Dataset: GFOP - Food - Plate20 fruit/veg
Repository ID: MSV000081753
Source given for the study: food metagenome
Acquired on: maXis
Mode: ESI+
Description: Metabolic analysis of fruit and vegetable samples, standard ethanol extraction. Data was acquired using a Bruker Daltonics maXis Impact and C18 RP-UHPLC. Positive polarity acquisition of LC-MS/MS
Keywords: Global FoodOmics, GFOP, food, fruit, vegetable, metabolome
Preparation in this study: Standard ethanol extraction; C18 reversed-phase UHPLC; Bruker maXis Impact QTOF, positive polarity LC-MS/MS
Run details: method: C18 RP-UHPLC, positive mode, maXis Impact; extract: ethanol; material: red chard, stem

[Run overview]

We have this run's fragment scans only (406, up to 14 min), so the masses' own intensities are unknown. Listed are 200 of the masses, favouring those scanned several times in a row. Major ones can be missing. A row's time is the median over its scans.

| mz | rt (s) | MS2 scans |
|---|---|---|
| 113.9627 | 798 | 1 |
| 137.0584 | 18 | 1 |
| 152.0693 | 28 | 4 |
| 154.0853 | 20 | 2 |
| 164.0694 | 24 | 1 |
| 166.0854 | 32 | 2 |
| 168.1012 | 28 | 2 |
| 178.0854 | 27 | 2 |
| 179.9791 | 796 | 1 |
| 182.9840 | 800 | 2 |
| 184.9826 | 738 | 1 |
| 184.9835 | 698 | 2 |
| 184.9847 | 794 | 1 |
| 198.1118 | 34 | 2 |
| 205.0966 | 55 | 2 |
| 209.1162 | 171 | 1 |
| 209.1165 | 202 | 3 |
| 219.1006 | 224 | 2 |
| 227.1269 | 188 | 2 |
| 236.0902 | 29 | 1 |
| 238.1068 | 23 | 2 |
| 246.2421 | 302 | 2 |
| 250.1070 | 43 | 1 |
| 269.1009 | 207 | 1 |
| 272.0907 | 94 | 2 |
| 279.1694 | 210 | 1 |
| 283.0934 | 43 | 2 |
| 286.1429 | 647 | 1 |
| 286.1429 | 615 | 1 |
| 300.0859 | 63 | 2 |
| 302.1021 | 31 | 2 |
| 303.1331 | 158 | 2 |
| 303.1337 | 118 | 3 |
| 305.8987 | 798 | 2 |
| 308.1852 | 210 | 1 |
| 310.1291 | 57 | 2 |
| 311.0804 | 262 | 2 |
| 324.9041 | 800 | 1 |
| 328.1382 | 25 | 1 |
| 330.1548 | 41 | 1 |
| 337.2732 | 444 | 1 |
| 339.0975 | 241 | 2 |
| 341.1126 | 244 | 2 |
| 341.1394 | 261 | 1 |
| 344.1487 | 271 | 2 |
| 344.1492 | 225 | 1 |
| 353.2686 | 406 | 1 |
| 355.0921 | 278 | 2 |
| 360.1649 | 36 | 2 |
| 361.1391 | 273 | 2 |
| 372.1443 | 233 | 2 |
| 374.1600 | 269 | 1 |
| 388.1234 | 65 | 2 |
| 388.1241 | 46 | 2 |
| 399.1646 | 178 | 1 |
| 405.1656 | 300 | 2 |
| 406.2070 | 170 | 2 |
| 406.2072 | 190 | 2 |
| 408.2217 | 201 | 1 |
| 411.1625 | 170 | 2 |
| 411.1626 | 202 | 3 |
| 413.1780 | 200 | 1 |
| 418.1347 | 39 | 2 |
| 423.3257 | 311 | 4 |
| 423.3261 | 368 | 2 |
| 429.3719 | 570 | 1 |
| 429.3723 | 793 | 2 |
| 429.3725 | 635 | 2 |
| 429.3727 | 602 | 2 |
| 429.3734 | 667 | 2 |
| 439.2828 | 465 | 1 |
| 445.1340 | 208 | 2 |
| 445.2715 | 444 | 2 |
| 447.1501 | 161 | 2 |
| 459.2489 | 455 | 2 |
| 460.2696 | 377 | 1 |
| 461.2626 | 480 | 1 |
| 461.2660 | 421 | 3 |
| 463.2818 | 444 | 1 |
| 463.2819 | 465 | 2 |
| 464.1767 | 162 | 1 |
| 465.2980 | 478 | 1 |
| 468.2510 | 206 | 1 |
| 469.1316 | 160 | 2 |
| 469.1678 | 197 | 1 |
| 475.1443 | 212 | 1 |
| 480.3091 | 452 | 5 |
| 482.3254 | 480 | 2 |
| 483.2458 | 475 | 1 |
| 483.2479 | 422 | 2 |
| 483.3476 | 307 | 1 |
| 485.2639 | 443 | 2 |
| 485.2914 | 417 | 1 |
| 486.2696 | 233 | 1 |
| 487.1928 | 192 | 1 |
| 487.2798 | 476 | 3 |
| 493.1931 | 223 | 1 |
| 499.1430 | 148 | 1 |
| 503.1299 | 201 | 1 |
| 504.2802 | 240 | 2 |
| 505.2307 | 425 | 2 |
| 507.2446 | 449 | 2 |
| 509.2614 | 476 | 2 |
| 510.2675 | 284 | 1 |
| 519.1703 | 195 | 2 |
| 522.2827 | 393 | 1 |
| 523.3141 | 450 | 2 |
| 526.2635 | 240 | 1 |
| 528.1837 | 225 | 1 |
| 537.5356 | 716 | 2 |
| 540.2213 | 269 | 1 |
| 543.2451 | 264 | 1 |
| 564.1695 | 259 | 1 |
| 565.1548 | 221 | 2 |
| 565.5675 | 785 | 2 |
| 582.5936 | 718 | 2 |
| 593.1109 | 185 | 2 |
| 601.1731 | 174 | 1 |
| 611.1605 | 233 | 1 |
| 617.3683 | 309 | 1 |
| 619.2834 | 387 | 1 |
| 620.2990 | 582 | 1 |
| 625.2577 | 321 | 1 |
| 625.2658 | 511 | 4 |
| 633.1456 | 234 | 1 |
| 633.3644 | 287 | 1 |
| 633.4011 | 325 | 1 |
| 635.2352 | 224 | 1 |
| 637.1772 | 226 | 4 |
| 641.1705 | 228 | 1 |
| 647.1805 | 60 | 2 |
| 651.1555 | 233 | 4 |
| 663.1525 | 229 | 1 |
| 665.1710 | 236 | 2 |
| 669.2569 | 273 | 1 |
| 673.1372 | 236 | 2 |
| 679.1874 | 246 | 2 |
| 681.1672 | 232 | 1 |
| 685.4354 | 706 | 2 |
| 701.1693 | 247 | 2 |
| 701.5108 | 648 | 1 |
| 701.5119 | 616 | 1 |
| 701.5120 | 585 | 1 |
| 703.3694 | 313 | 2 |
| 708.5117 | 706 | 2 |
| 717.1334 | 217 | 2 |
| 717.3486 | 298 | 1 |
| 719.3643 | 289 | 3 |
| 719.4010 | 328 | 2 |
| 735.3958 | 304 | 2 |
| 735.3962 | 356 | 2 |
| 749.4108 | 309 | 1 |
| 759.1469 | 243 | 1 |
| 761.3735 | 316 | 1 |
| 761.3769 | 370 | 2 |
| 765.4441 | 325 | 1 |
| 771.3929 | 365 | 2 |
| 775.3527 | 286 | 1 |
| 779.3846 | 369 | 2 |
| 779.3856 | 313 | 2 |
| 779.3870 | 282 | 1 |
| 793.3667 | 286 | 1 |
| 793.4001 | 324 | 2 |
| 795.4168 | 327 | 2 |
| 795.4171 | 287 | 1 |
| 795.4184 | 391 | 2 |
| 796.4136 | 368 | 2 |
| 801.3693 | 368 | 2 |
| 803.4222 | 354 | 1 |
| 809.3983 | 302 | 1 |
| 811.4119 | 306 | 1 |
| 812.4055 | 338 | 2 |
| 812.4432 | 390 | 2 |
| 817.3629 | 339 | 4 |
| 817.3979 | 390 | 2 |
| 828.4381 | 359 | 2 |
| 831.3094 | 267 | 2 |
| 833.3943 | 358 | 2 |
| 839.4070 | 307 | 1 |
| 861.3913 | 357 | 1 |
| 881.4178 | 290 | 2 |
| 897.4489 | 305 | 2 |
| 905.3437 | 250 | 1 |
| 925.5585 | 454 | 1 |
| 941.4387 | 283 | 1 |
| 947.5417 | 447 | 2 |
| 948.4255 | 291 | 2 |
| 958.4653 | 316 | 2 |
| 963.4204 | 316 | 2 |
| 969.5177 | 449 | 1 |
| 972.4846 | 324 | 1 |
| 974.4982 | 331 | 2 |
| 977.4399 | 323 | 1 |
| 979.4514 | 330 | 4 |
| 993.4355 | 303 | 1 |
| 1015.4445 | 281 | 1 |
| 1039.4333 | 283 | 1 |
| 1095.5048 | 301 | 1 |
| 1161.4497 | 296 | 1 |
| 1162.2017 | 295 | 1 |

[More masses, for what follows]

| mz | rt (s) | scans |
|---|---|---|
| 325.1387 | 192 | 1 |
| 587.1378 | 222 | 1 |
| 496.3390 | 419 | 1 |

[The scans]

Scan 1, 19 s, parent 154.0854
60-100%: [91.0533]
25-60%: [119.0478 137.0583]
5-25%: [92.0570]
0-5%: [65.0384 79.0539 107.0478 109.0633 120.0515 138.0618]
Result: Level 2: Dopamine | C8H11NO2 | [M+H]+ | c1(CCN)ccc(O)c(O)c1.
Peak formulas, by exact mass: 65.0384: C5H5+ (C3H7NO2 lost) | 79.0539: C6H7+ (C2H5NO2 lost) | 91.0533: C7H7+ benzyl/tropylium | 109.0633: C7H9O+ (CH3NO lost) | 119.0478: C8H7O+ (H2O + NH3 lost) | 137.0583: C8H9O2+ (NH3 lost)

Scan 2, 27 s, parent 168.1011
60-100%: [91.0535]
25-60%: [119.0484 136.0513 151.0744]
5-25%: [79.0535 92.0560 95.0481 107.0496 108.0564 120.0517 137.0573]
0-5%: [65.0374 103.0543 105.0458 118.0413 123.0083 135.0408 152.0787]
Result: Putatively 3-methoxytyramine (C9H13NO2, [M+H]+): COc1cc(CCN)ccc1O.
Peak formulas, by exact mass: 65.0374: C5H5+ | 79.0535: C6H7+ (C3H7NO2 lost) | 91.0535: C7H7+ benzyl/tropylium | 95.0481: C6H7O+ (C3H7NO lost) | 103.0543: C8H7+ | 107.0496: C7H7O+ hydroxybenzyl | 119.0484: C8H7O+ | 151.0744: C9H11O2+ (NH3 lost)

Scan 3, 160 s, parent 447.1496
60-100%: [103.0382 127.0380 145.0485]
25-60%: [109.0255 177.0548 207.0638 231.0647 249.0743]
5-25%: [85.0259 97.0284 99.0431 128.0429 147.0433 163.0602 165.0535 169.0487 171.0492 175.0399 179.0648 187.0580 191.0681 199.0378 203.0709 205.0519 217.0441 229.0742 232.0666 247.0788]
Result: Tentatively COc1cc(OC2OC(COC(=O)CC(C)(O)CC(=O)O)C(O)C(O)C2O)ccc1O or a related isomer (C19H26O12, [M+H]+).
Peak formulas, by exact mass: 97.0284: C5H5O2+ | 99.0431: C5H7O2+ | 103.0382: C4H7O3+ | 127.0380: C6H7O3+ | 145.0485: C6H9O4+ | 147.0433: C9H7O2+ | 163.0602: C6H11O5+ | 165.0535: C9H9O3+ | 169.0487: C8H9O4+ | 171.0492: C4H11O7+ | 177.0548: C10H9O3+ | 187.0580: C8H11O5+ | 191.0681: C11H11O3+ | 199.0378: C12H7O3+ | 207.0638: C11H11O4+ | 231.0647: C13H11O4+ | 247.0788: C10H15O7+ | 249.0743: C13H13O5+
Candidates for C19H26O12 [M+H]+, with the chance of each: COc1cc(OC2OC(COC(=O)CC(C)(O)CC(=O)O)C(O)C(O)C2O)ccc1O, p=23% | something else, p=77%

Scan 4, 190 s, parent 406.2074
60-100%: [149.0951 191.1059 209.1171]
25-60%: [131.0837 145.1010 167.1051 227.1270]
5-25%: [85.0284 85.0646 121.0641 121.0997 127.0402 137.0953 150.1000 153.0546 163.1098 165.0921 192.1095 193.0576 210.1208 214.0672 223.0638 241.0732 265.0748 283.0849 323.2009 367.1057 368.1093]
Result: [M+NH4]+ of C18H28O9; probably 12:4+3O fatty acyl hexoside, O=C(O)CC1CCC(=O)C1CC=CCCOC1OC(CO)C(O)C(O)C1O or a near isomer.
Peak formulas, by exact mass: 85.0284: C4H5O2+ | 85.0646: C5H9O+ | 121.0641: C8H9O+ | 121.0997: C9H13+ | 131.0837: C10H11+ | 137.0953: C9H13O+ | 145.1010: C11H13+ | 149.0951: C10H13O+ | 153.0546: C8H9O3+ | 163.1098: C11H15O+ | 167.1051: C10H15O2+ | 191.1059: C12H15O2+ | 209.1171: C12H17O3+ | 227.1270: C12H19O4+
Candidates for C18H28O9 [M+NH4]+, with the chance of each: 12:4+3O fatty acyl hexoside, O=C(O)CC1CCC(=O)C1CC=CCCOC1OC(CO)C(O)C(O)C1O, p=11% | CC=CC(CC1C(=O)CCC1CC(=O)O)OC1OC(CO)C(O)C(O)C1O, p=6% | beta-Glucopyranosyl-11-hydroxyjasmonic acid, CC(C=CCC1C(=O)CCC1CC(=O)O)OC1OC(CO)C(O)C(O)C1O, p=4% | O=C(O)CC1CCC(=O)C1CC=CCCOC1C(CO)OC(O)C(O)C1O, p=3% | something else, p=76%

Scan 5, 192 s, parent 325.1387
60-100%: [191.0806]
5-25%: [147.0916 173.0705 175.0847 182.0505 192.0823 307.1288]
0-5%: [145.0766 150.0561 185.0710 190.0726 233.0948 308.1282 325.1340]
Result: Likely Quinoxalinedione + 2Methyl +, Cc1cc2[nH]c(=O)c(=O)n(CC(O)C(O)C(O)CO)c2cc1C (C15H20N2O6, [M+H]+).
Peak formulas, by exact mass: 147.0916: C9H11N2+ | 173.0705: C10H9N2O+ | 175.0847: C10H11N2O+ | 191.0806: C10H11N2O2+ (*n1c(=O)c(=O)[nH]c2cc(C)c(C)cc21) | 307.1288: C15H19N2O5+ (H2O lost) | 325.1340: C15H21N2O6+ (precursor)
Candidates for C15H20N2O6 [M+H]+, with the chance of each: Quinoxalinedione + 2Methyl +, Cc1cc2[nH]c(=O)c(=O)n(CC(O)C(O)C(O)CO)c2cc1C, p=79% | Cc1cc2[nH]c(=O)c(=O)[nH]c2c(CC(O)C(O)C(O)CO)c1C, p=5% | something else, p=16%

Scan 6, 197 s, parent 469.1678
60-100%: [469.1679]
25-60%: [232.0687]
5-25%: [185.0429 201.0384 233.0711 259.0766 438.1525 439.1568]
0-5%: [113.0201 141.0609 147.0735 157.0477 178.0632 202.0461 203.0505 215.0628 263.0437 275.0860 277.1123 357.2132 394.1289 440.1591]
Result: Tentatively COc1cc(C=CCO)cc(OC)c1OC(CO)COC1OC(CO)C(O)C(O)C1O or a related isomer (C20H30O11, [M+Na]+).
Peak formulas, by exact mass: 113.0201: C3H6NaO3+ | 157.0477: C7H9O4+ | 185.0429: C8H9O5+ | 201.0384: C8H9O6+ | 203.0505: C6H12NaO6+ | 259.0766: C9H16NaO7+ | 275.0860: C13H16NaO5+ | 439.1568: C19H28NaO10+ (CH2O lost) | 469.1679: C20H30NaO11+ (precursor)

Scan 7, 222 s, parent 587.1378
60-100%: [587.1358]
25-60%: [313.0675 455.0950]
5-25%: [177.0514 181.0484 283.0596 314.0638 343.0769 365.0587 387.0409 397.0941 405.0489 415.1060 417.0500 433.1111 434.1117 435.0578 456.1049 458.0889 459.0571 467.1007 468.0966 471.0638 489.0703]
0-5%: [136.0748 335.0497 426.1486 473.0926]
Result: Tentatively O=c1cc(-c2ccc(O)cc2)oc2c(C3OC(CO)C(O)C(O)C3OC3OC(CO)C(O)C3O)c(O)cc(O)c12 or a related isomer (C26H28O14, [M+Na]+). This ion alone may not settle the call.
Peak formulas, by exact mass: 177.0514: C8H10NaO3+ | 181.0484: C9H9O4+ | 365.0587: C18H14NaO7+ | 473.0926: C19H21O14+ | 587.1358: C26H28NaO14+ (precursor)

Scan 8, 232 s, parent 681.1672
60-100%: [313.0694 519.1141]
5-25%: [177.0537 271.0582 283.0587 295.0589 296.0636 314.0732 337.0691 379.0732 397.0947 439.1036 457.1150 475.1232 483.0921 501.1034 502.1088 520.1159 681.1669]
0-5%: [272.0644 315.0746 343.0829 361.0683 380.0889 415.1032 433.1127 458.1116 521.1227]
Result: Tentatively O=C(O)CC(=O)OCC1OC(c2c(O)cc(O)c3c(=O)cc(-c4ccc(O)cc4)oc23)C(OC2OC(CO)C(O)C(O)C2O)C(O)C1O or a related isomer (C30H32O18, [M+H]+).
Peak formulas, by exact mass: 177.0537: C10H9O3+ | 271.0582: C15H11O5+ | 283.0587: C16H11O5+ | 295.0589: C17H11O5+ | 313.0694: C17H13O6+ | 337.0691: C19H13O6+ | 343.0829: C11H19O12+ | 397.0947: C14H21O13+ | 415.1032: C14H23O14+ | 439.1036: C16H23O14+ | 457.1150: C16H25O15+ | 521.1227: C24H25O13+ | 681.1669: C30H33O18+ (precursor)
Candidates for C30H32O18 [M+H]+, with the chance of each: O=C(O)CC(=O)OCC1OC(c2c(O)cc(O)c3c(=O)cc(-c4ccc(O)cc4)oc23)C(OC2OC(CO)C(O)C(O)C2O)C(O)C1O, p=42% | something else, p=58%

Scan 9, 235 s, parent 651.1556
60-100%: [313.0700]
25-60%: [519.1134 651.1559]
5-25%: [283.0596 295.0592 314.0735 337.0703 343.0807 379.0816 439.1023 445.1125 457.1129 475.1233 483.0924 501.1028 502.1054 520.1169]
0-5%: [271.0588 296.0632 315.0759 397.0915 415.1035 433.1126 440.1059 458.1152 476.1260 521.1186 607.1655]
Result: [M+H]+ of C29H30O17; probably Vitexin 6''-O-malonyl 2''-O-xyloside, O=C(O)CC(=O)OCC1OC(c2c(O)cc(O)c3c(=O)cc(-c4ccc(O)cc4)oc23)C(OC2OCC(O)C(O)C2O)C(O)C1O or a near isomer.
Peak formulas, by exact mass: 283.0596: C16H11O5+ | 295.0592: C17H11O5+ | 313.0700: C17H13O6+ | 337.0703: C19H13O6+ | 343.0807: C18H15O7+ | 519.1134: C24H23O13+ | 651.1559: C29H31O17+ (precursor)

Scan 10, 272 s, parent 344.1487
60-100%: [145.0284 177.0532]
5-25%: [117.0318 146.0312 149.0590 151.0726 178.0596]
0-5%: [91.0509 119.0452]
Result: C19H21NO5, seen as [M+H]+. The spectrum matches n-feruloyl-3-methoxytyramine, COc1cc(C=CC(O)=NCCc2ccc(O)c(OC)c2)ccc1O (MSI level 2).
Peak formulas, by exact mass: 117.0318: C8H5O+ | 145.0284: C9H5O2+ | 149.0590: C9H9O2+ | 177.0532: C10H9O3+

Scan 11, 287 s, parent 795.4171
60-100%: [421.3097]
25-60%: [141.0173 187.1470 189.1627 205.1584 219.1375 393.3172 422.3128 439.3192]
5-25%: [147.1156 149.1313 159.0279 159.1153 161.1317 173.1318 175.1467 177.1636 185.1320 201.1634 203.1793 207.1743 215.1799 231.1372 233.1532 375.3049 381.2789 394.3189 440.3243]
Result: Tentatively C=C1CCC2(C(=O)OC3OC(CO)C(O)C(O)C3O)CCC3(C)C(=CCC4C5(C)CCC(OC6OC(C(=O)O)C(O)C(O)C6O)C(C)(CO)C5CCC43C)C2C1 or a related isomer (C41H62O15, [M+H]+).
Peak formulas, by exact mass: 141.0173: C6H5O4+ | 147.1156: C11H15+ | 149.1313: C11H17+ | 159.0279: C6H7O5+ | 159.1153: C12H15+ | 161.1317: C12H17+ | 173.1318: C13H17+ | 175.1467: C13H19+ | 177.1636: C13H21+ | 185.1320: C14H17+ | 187.1470: C14H19+ | 189.1627: C14H21+ | 201.1634: C15H21+ | 203.1793: C15H23+ | 205.1584: C14H21O+ | 207.1743: C14H23O+ | 219.1375: C14H19O2+ | 231.1372: C15H19O2+ | 233.1532: C15H21O2+ | 393.3172: C21H45O6+ | 439.3192: C29H43O3+

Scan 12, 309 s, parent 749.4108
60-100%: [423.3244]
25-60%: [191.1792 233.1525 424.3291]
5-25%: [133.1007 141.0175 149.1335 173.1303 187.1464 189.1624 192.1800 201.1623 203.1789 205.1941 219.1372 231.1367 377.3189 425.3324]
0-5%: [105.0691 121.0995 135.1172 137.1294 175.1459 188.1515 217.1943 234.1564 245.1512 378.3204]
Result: Tentatively Pfaffoside A, CC12CCC3(C(=O)O)C(C1)C1=CCC4C5(C)CCC(OC6OC(C(=O)O)C(O)C(O)C6OC6OCC(O)C(O)C6O)C(C)(C)C5CCC4(C)C1(C)CC23 or a related isomer (C40H60O13, [M+H]+).
Peak formulas, by exact mass: 121.0995: C9H13+ | 133.1007: C10H13+ | 141.0175: C6H5O4+ | 173.1303: C13H17+ | 187.1464: C14H19+ | 189.1624: C14H21+ | 191.1792: C14H23+ | 201.1623: C15H21+ | 203.1789: C15H23+ | 205.1941: C15H25+ | 219.1372: C14H19O2+ | 231.1367: C15H19O2+ | 233.1525: C15H21O2+ | 245.1512: C16H21O2+ | 377.3189: C28H41+ | 423.3244: C29H43O2+
Candidates for C40H60O13 [M+H]+, with the chance of each: Pfaffoside A, CC12CCC3(C(=O)O)C(C1)C1=CCC4C5(C)CCC(OC6OC(C(=O)O)C(O)C(O)C6OC6OCC(O)C(O)C6O)C(C)(C)C5CCC4(C)C1(C)CC23, p=36% | C=C1CCC2(C(=O)O)CCC3(C)C(=CCC4C5(C)CCC(OC6OC(C(=O)O)C(O)C(OC7OCC(O)C(O)C7O)C6O)C(C)(C)C5CCC43C)C2C1, p=3% | something else, p=61%

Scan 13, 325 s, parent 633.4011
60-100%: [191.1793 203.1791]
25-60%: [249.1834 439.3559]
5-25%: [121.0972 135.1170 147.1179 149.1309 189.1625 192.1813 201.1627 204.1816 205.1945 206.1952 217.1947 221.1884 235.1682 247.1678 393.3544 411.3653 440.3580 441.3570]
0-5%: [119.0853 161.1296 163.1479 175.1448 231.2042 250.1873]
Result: [M+H]+ of C36H56O9; probably Calenduloside E, CC1(C)CCC2(C(=O)O)CCC3(C)C(=CCC4C5(C)CCC(OC6OC(C(=O)O)C(O)C(O)C6O)C(C)(C)C5CCC43C)C2C1 or a near isomer. Class: Prenol lipids.
Peak formulas, by exact mass: 135.1170: C10H15+ | 149.1309: C11H17+ | 189.1625: C14H21+ | 191.1793: C14H23+ | 201.1627: C15H21+ | 203.1791: C15H23+ | 205.1945: C15H25+ | 217.1947: C16H25+ | 221.1884: C15H25O+ | 235.1682: C15H23O2+ | 247.1678: C16H23O2+ | 249.1834: C16H25O2+ | 439.3559: C30H47O2+ | 441.3570: C26H49O5+

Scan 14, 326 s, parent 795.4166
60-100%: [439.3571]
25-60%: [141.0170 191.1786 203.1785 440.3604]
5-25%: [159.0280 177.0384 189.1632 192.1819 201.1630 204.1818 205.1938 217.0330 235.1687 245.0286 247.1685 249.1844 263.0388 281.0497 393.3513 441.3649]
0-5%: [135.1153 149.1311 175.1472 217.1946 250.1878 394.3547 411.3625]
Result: Tentatively Betavulgaroside IV, CC1(C)CCC2(C(=O)O)CCC3(C)C(=CCC4C5(C)CCC(OC6OC(C(=O)O)C(O)C(OC(OCC(=O)O)C(O)C(=O)O)C6O)C(C)(C)C5CCC43C)C2C1 or a related isomer (C41H62O15, [M+H]+).
Peak formulas, by exact mass: 141.0170: C6H5O4+ | 149.1311: C11H17+ | 159.0280: C6H7O5+ | 177.0384: C6H9O6+ | 189.1632: C14H21+ | 191.1786: C14H23+ | 201.1630: C15H21+ | 203.1785: C15H23+ | 205.1938: C15H25+ | 217.0330: C8H9O7+ | 217.1946: C16H25+ | 235.1687: C15H23O2+ | 245.0286: C9H9O8+ | 247.1685: C16H23O2+ | 249.1844: C16H25O2+ | 263.0388: C9H11O9+ | 281.0497: C9H13O10+ | 393.3513: C29H45+ | 439.3571: C30H47O2+
Candidates for C41H62O15 [M+H]+, with the chance of each: Betavulgaroside IV, CC1(C)CCC2(C(=O)O)CCC3(C)C(=CCC4C5(C)CCC(OC6OC(C(=O)O)C(O)C(OC(OCC(=O)O)C(O)C(=O)O)C6O)C(C)(C)C5CCC43C)C2C1, p=40% | something else, p=60%

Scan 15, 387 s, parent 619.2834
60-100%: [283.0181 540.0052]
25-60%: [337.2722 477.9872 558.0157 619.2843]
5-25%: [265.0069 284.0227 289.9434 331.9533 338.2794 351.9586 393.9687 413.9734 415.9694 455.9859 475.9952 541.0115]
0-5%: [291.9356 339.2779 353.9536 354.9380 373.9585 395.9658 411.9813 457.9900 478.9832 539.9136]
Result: Probably LPI 18:2, C27H49O12P, as [M+Na]+.

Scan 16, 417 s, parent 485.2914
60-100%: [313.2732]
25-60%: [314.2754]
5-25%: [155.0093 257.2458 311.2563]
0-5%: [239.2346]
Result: Probably LPG 16:0, C22H45O9P, as [M+H]+.
Peak formulas, by exact mass: 155.0093: C3H8O5P+ | 239.2346: C16H31O+ | 257.2458: C16H33O2+ | 311.2563: C19H35O3+ | 313.2732: C19H37O3+

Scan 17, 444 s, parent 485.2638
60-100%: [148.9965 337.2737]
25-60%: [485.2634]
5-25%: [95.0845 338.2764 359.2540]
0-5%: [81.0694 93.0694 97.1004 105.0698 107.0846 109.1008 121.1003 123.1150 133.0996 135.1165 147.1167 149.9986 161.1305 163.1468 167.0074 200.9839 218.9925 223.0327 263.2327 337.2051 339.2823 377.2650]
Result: Tentatively CCCCCC=CCC=CCCCCCCCC(=O)OCC(O)COP(=O)(O)OCC or a related isomer (C23H43O7P, [M+Na]+).
Peak formulas, by exact mass: 95.0845: C7H11+ | 109.1008: C8H13+ | 123.1150: C9H15+ | 148.9965: C2H7NaO4P+ | 167.0074: C2H9NaO5P+ | 223.0327: C5H13NaO6P+ | 337.2737: C21H37O3+ | 359.2540: C21H36NaO3+ | 485.2634: C23H43NaO7P+ (precursor)
Candidates for C23H43O7P [M+Na]+, with the chance of each: CCCCCC=CCC=CCCCCCCCC(=O)OCC(O)COP(=O)(O)OCC, p=35% | CCCCCC=CCC=CCCCCCCCC(=O)OCC(O)COP(=O)(OC)OC (in silico), p=7% | something else, p=58%

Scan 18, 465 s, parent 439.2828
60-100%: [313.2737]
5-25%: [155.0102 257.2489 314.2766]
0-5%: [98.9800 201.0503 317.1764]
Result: Tentatively CCCCCCCCCCCCCCCC(=O)OCC(O)COP(=O)(O)OCC or a related isomer (C21H43O7P, [M+H]+). Class: Glycerophospholipids.
Peak formulas, by exact mass: 313.2737: C19H37O3+

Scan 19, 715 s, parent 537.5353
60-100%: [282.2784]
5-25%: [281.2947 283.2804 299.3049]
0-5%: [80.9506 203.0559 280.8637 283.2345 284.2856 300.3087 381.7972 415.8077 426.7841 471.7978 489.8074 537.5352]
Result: Tentatively N-[2-(hexadecanoylamino)ethyl]hexadecanamide, CCCCCCCCCCCCCCCC(=O)NCCNC(=O)CCCCCCCCCCCCCCC or a related isomer (C34H68N2O2, [M+H]+).
Peak formulas, by exact mass: 281.2947: C18H37N2+ | 282.2784: C18H36NO+ | 299.3049: C18H39N2O+ | 537.5352: C34H69N2O2+ (precursor)

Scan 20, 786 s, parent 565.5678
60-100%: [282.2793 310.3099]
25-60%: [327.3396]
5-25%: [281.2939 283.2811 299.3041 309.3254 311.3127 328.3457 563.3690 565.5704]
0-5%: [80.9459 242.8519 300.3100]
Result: [M+H]+ of C36H72N2O2; probably N-[2-(hexadecanoylamino)ethyl]octadecanamide, CCCCCCCCCCCCCCCCCC(=O)NCCNC(=O)CCCCCCCCCCCCCCC or a near isomer.
Peak formulas, by exact mass: 281.2939: C18H37N2+ | 282.2793: C18H36NO+ | 299.3041: C18H39N2O+ | 309.3254: C20H41N2+ | 310.3099: C20H40NO+

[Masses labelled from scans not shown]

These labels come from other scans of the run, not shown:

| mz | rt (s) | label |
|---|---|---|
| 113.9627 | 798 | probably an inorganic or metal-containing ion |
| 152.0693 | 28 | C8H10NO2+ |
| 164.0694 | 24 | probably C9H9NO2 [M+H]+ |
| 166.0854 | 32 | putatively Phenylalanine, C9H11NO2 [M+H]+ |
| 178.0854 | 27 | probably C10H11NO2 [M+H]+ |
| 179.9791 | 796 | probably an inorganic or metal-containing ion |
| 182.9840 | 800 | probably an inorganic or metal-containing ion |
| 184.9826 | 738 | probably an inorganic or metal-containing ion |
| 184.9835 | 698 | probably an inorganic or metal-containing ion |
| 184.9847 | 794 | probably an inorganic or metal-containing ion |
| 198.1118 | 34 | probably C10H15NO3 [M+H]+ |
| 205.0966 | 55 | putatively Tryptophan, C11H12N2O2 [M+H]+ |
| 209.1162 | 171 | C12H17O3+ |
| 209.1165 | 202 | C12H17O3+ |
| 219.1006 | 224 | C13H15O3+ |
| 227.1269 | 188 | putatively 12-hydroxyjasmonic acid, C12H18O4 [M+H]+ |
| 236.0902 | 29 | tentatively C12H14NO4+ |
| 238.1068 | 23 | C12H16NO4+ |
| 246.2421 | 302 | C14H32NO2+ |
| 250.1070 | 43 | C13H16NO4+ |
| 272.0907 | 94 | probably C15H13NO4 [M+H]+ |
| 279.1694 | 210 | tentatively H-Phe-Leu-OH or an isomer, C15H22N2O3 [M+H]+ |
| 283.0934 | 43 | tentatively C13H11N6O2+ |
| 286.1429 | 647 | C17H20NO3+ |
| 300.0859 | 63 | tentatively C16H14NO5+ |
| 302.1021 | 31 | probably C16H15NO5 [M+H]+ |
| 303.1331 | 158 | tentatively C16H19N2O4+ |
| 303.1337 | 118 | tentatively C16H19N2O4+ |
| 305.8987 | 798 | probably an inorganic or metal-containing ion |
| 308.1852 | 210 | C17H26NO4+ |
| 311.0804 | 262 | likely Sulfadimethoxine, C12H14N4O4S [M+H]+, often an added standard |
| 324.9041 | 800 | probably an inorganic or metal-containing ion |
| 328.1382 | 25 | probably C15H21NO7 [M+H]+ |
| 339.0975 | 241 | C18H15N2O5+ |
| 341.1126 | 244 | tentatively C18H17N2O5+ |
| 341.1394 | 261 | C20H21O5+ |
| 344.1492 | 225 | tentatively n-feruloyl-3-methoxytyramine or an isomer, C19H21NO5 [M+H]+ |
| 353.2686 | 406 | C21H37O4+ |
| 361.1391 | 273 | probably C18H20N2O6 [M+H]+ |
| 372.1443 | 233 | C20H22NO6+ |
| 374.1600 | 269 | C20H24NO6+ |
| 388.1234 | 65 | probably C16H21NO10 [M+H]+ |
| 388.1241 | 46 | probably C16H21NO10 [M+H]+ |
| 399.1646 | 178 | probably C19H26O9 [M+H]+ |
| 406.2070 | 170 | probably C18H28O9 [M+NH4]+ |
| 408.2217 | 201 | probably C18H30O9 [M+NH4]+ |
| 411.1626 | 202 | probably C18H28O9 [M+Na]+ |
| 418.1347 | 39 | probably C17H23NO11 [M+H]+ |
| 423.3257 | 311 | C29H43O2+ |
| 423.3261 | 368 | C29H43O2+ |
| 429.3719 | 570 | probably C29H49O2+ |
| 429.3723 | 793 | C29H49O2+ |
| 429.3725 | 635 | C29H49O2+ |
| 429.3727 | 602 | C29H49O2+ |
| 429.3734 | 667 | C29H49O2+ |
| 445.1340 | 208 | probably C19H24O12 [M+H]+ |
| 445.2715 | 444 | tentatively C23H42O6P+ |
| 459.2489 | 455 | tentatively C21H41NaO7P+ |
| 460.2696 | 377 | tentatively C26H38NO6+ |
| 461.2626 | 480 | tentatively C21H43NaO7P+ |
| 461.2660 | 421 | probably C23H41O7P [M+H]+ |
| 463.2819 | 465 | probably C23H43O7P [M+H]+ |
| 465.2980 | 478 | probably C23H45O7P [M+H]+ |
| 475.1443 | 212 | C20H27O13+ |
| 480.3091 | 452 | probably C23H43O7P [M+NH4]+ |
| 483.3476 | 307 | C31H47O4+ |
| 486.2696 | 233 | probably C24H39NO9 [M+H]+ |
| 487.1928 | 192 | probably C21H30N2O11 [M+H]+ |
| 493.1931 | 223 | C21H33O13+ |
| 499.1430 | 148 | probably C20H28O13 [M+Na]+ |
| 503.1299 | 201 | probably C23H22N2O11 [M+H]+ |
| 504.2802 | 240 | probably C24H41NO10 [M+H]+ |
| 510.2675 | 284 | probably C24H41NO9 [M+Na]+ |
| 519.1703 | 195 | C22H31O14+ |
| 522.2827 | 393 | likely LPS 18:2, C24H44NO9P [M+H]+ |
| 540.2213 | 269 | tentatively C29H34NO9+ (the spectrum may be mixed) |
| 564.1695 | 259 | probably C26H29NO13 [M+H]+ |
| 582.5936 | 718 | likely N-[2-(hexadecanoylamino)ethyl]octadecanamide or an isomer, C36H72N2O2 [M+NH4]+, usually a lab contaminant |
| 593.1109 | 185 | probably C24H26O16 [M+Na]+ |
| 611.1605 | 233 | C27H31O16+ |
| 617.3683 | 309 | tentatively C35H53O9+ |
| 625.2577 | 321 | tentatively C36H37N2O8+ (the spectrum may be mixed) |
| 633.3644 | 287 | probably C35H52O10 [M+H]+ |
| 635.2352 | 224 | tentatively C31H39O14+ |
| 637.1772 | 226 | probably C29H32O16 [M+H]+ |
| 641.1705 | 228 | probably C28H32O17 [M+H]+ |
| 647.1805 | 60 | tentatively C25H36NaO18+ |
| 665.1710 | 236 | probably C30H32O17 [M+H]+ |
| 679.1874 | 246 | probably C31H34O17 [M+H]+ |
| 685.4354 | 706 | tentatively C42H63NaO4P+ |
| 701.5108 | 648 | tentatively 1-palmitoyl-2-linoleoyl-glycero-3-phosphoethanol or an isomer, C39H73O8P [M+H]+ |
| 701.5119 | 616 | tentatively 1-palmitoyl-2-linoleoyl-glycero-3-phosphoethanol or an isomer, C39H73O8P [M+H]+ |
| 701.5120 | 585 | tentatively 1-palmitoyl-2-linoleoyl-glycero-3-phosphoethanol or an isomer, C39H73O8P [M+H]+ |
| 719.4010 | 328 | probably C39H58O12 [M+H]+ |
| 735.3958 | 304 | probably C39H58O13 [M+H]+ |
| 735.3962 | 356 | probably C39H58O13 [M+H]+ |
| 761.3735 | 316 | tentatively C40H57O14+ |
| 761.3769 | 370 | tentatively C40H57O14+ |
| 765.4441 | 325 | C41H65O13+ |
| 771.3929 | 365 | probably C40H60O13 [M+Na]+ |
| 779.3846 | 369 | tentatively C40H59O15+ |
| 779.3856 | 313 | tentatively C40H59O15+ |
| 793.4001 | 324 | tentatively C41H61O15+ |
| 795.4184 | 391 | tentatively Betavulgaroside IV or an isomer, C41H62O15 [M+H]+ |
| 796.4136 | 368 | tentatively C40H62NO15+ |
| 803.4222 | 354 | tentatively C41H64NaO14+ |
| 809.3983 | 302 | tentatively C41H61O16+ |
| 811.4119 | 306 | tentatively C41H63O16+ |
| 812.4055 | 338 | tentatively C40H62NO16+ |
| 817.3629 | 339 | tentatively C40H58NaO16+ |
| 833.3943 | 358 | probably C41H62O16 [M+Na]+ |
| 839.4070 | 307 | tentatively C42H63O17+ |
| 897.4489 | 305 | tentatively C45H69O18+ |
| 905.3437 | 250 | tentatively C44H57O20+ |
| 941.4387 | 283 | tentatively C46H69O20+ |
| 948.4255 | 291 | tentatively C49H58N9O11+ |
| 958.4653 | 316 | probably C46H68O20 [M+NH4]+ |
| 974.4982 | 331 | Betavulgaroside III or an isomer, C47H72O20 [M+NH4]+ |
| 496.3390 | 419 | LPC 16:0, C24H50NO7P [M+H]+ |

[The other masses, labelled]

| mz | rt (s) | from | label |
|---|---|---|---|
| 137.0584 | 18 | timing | probably [M+H-NH3]+ of the molecule that gives 154.0853 (putatively Dopamine) |
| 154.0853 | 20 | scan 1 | putatively Dopamine, C8H11NO2 [M+H]+ |
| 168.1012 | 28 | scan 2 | putatively 3-methoxytyramine, C9H13NO2 [M+H]+ |
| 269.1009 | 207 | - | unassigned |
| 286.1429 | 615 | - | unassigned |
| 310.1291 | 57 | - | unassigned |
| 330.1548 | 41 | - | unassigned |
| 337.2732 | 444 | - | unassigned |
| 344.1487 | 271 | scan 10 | putatively n-feruloyl-3-methoxytyramine, C19H21NO5 [M+H]+ |
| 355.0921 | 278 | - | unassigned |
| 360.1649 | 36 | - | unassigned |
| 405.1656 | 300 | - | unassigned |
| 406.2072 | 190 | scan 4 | likely 12:4+3O fatty acyl hexoside or an isomer, C18H28O9 [M+NH4]+ |
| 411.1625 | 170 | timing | probably [M+Na]+ of the molecule that gives 406.2070 (C18H28O9) |
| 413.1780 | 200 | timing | probably [M+Na]+ of the molecule that gives 408.2217 (C18H30O9) |
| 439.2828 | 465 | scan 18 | tentatively CCCCCCCCCCCCCCCC(=O)OCC(O)COP(=O)(O)OCC or an isomer, C21H43O7P [M+H]+ |
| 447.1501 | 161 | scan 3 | tentatively COc1cc(OC2OC(COC(=O)CC(C)(O)CC(=O)O)C(O)C(O)C2O)ccc1O or an isomer, C19H26O12 [M+H]+ |
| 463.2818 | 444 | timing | probably [M+H]+ of the molecule that gives 485.2639 (tentatively CCCCCC=CCC=CCCCCCCCC(=O)OCC(O)COP(=O)(O)OCC or an isomer) |
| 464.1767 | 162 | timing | probably [M+NH4]+ of the molecule that gives 447.1501 (C19H26O12) |
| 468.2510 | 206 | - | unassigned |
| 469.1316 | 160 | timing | probably [M+Na]+ of the molecule that gives 447.1501 (C19H26O12) |
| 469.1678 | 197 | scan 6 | tentatively COc1cc(C=CCO)cc(OC)c1OC(CO)COC1OC(CO)C(O)C(O)C1O or an isomer, C20H30O11 [M+Na]+ |
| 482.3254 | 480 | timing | probably [M+NH4]+ of the molecule that gives 465.2980 (C23H45O7P) |
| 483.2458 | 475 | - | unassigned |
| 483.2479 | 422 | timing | probably [M+Na]+ of the molecule that gives 461.2660 (C23H41O7P) |
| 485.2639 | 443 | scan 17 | tentatively CCCCCC=CCC=CCCCCCCCC(=O)OCC(O)COP(=O)(O)OCC or an isomer, C23H43O7P [M+Na]+ |
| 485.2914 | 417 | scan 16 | likely LPG 16:0, C22H45O9P [M+H]+ |
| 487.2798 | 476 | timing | probably [M+Na]+ of the molecule that gives 465.2980 (C23H45O7P) |
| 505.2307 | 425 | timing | probably [M+2Na-H]+ of the molecule that gives 461.2660 (C23H41O7P) |
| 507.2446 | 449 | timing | probably [M+2Na-H]+ of the molecule that gives 480.3091 (C23H43O7P) |
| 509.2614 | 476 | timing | probably [M+2Na-H]+ of the molecule that gives 465.2980 (C23H45O7P) |
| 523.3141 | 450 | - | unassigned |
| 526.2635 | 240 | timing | probably [M+Na]+ of the molecule that gives 504.2802 (C24H41NO10) |
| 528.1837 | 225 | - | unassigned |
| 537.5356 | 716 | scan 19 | tentatively N-[2-(hexadecanoylamino)ethyl]hexadecanamide or an isomer, C34H68N2O2 [M+H]+, usually a lab contaminant |
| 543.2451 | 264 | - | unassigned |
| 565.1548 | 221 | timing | probably [M+H]+ of the molecule that gives 587.1378 (C26H28O14) |
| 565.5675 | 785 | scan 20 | likely N-[2-(hexadecanoylamino)ethyl]octadecanamide or an isomer, C36H72N2O2 [M+H]+, usually a lab contaminant |
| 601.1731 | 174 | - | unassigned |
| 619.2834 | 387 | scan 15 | likely LPI 18:2, C27H49O12P [M+Na]+ |
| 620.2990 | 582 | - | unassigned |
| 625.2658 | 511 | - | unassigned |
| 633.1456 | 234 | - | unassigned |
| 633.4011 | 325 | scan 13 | likely Calenduloside E or an isomer, C36H56O9 [M+H]+ |
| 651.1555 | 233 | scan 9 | likely Vitexin 6''-O-malonyl 2''-O-xyloside or an isomer, C29H30O17 [M+H]+ |
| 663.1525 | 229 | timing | probably [M+Na]+ of the molecule that gives 641.1705 (C28H32O17) |
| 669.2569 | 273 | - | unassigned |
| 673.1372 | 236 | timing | probably [M+Na]+ of the molecule that gives 651.1555 (likely Vitexin 6''-O-malonyl 2''-O-xyloside or an isomer) |
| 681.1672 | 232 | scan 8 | tentatively O=C(O)CC(=O)OCC1OC(c2c(O)cc(O)c3c(=O)cc(-c4ccc(O)cc4)oc23)C(OC2OC(CO)C(O)C(O)C2O)C(O)C1O or an isomer, C30H32O18 [M+H]+ |
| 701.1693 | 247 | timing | probably [M+Na]+ of the molecule that gives 679.1874 (C31H34O17) |
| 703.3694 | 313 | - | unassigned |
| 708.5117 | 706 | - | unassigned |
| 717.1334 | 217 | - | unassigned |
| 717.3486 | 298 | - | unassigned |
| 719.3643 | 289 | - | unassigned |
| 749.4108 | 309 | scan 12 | tentatively Pfaffoside A or an isomer, C40H60O13 [M+H]+ |
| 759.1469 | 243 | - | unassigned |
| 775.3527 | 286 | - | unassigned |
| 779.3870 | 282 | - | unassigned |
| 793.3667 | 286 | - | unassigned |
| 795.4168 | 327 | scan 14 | tentatively Betavulgaroside IV or an isomer, C41H62O15 [M+H]+ |
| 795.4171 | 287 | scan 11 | tentatively C=C1CCC2(C(=O)OC3OC(CO)C(O)C(O)C3O)CCC3(C)C(=CCC4C5(C)CCC(OC6OC(C(=O)O)C(O)C(O)C6O)C(C)(CO)C5CCC43C)C2C1 or an isomer, C41H62O15 [M+H]+ |
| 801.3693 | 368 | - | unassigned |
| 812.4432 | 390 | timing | probably [M+NH4]+ of the molecule that gives 795.4184 (tentatively Betavulgaroside IV or an isomer) |
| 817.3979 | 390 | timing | probably [M+Na]+ of the molecule that gives 795.4184 (tentatively Betavulgaroside IV or an isomer) |
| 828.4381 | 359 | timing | probably [M+NH4]+ of the molecule that gives 833.3943 (C41H62O16) |
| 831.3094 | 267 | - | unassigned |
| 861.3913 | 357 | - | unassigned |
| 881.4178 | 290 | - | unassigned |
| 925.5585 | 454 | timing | probably [2M+H]+ of the molecule that gives 480.3091 (C23H43O7P) |
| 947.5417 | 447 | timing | probably [2M+Na]+ of the molecule that gives 485.2639 (tentatively CCCCCC=CCC=CCCCCCCCC(=O)OCC(O)COP(=O)(O)OCC or an isomer) |
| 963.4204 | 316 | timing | probably [M+Na]+ of the molecule that gives 958.4653 (C46H68O20) |
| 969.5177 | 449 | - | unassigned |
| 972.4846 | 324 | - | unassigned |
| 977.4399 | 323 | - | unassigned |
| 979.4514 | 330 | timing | probably [M+Na]+ of the molecule that gives 974.4982 (Betavulgaroside III or an isomer) |
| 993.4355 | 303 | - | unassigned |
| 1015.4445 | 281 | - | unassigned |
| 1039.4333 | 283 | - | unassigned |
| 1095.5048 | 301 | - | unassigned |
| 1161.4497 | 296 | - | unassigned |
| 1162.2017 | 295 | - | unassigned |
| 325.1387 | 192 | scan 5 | likely Quinoxalinedione + 2Methyl +, C15H20N2O6 [M+H]+ |
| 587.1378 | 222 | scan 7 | tentatively O=c1cc(-c2ccc(O)cc2)oc2c(C3OC(CO)C(O)C(O)C3OC3OC(CO)C(O)C3O)c(O)cc(O)c12 or an isomer, C26H28O14 [M+Na]+ |

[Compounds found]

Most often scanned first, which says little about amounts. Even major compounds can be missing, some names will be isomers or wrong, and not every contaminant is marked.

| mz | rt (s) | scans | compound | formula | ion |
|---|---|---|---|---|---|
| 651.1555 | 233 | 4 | likely Vitexin 6''-O-malonyl 2''-O-xyloside or an isomer | C29H30O17 | [M+H]+ |
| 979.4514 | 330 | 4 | Betavulgaroside III or an isomer | C47H72O20 | probably [M+Na]+ |
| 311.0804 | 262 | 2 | likely Sulfadimethoxine, often an added standard | C12H14N4O4S | [M+H]+ |
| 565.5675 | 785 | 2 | likely N-[2-(hexadecanoylamino)ethyl]octadecanamide or an isomer, usually a lab contaminant | C36H72N2O2 | [M+H]+ |
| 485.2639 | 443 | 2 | tentatively CCCCCC=CCC=CCCCCCCCC(=O)OCC(O)COP(=O)(O)OCC or an isomer | C23H43O7P | [M+Na]+ |
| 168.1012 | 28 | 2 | putatively 3-methoxytyramine | C9H13NO2 | [M+H]+ |
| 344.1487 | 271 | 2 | putatively n-feruloyl-3-methoxytyramine | C19H21NO5 | [M+H]+ |
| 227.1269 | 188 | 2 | putatively 12-hydroxyjasmonic acid | C12H18O4 | [M+H]+ |
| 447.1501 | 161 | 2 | tentatively COc1cc(OC2OC(COC(=O)CC(C)(O)CC(=O)O)C(O)C(O)C2O)ccc1O or an isomer | C19H26O12 | [M+H]+ |
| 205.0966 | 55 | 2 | putatively Tryptophan | C11H12N2O2 | [M+H]+ |
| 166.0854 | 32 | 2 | putatively Phenylalanine | C9H11NO2 | [M+H]+ |
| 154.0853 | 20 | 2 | putatively Dopamine | C8H11NO2 | [M+H]+ |
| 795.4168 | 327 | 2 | tentatively Betavulgaroside IV or an isomer | C41H62O15 | [M+H]+ |
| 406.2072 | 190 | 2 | likely 12:4+3O fatty acyl hexoside or an isomer | C18H28O9 | [M+NH4]+ |
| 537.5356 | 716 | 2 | tentatively N-[2-(hexadecanoylamino)ethyl]hexadecanamide or an isomer, usually a lab contaminant | C34H68N2O2 | [M+H]+ |
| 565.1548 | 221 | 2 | tentatively O=c1cc(-c2ccc(O)cc2)oc2c(C3OC(CO)C(O)C(O)C3OC3OC(CO)C(O)C3O)c(O)cc(O)c12 or an isomer | C26H28O14 | probably [M+H]+ |
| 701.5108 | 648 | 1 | tentatively 1-palmitoyl-2-linoleoyl-glycero-3-phosphoethanol or an isomer | C39H73O8P | [M+H]+ |
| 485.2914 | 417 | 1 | likely LPG 16:0 | C22H45O9P | [M+H]+ |
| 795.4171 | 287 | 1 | tentatively C=C1CCC2(C(=O)OC3OC(CO)C(O)C(O)C3O)CCC3(C)C(=CCC4C5(C)CCC(OC6OC(C(=O)O)C(O)C(O)C6O)C(C)(CO)C5CCC43C)C2C1 or an isomer | C41H62O15 | [M+H]+ |
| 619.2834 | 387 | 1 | likely LPI 18:2 | C27H49O12P | [M+Na]+ |
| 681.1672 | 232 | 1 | tentatively O=C(O)CC(=O)OCC1OC(c2c(O)cc(O)c3c(=O)cc(-c4ccc(O)cc4)oc23)C(OC2OC(CO)C(O)C(O)C2O)C(O)C1O or an isomer | C30H32O18 | [M+H]+ |
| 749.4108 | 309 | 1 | tentatively Pfaffoside A or an isomer | C40H60O13 | [M+H]+ |
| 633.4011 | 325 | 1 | likely Calenduloside E or an isomer | C36H56O9 | [M+H]+ |
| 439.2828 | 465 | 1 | tentatively CCCCCCCCCCCCCCCC(=O)OCC(O)COP(=O)(O)OCC or an isomer | C21H43O7P | [M+H]+ |
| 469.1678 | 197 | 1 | tentatively COc1cc(C=CCO)cc(OC)c1OC(CO)COC1OC(CO)C(O)C(O)C1O or an isomer | C20H30O11 | [M+Na]+ |
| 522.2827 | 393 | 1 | likely LPS 18:2 | C24H44NO9P | [M+H]+ |
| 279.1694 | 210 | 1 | tentatively H-Phe-Leu-OH or an isomer | C15H22N2O3 | [M+H]+ |
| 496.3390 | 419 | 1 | LPC 16:0 | C24H50NO7P | [M+H]+ |
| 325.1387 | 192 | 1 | likely Quinoxalinedione + 2Methyl + | C15H20N2O6 | [M+H]+ |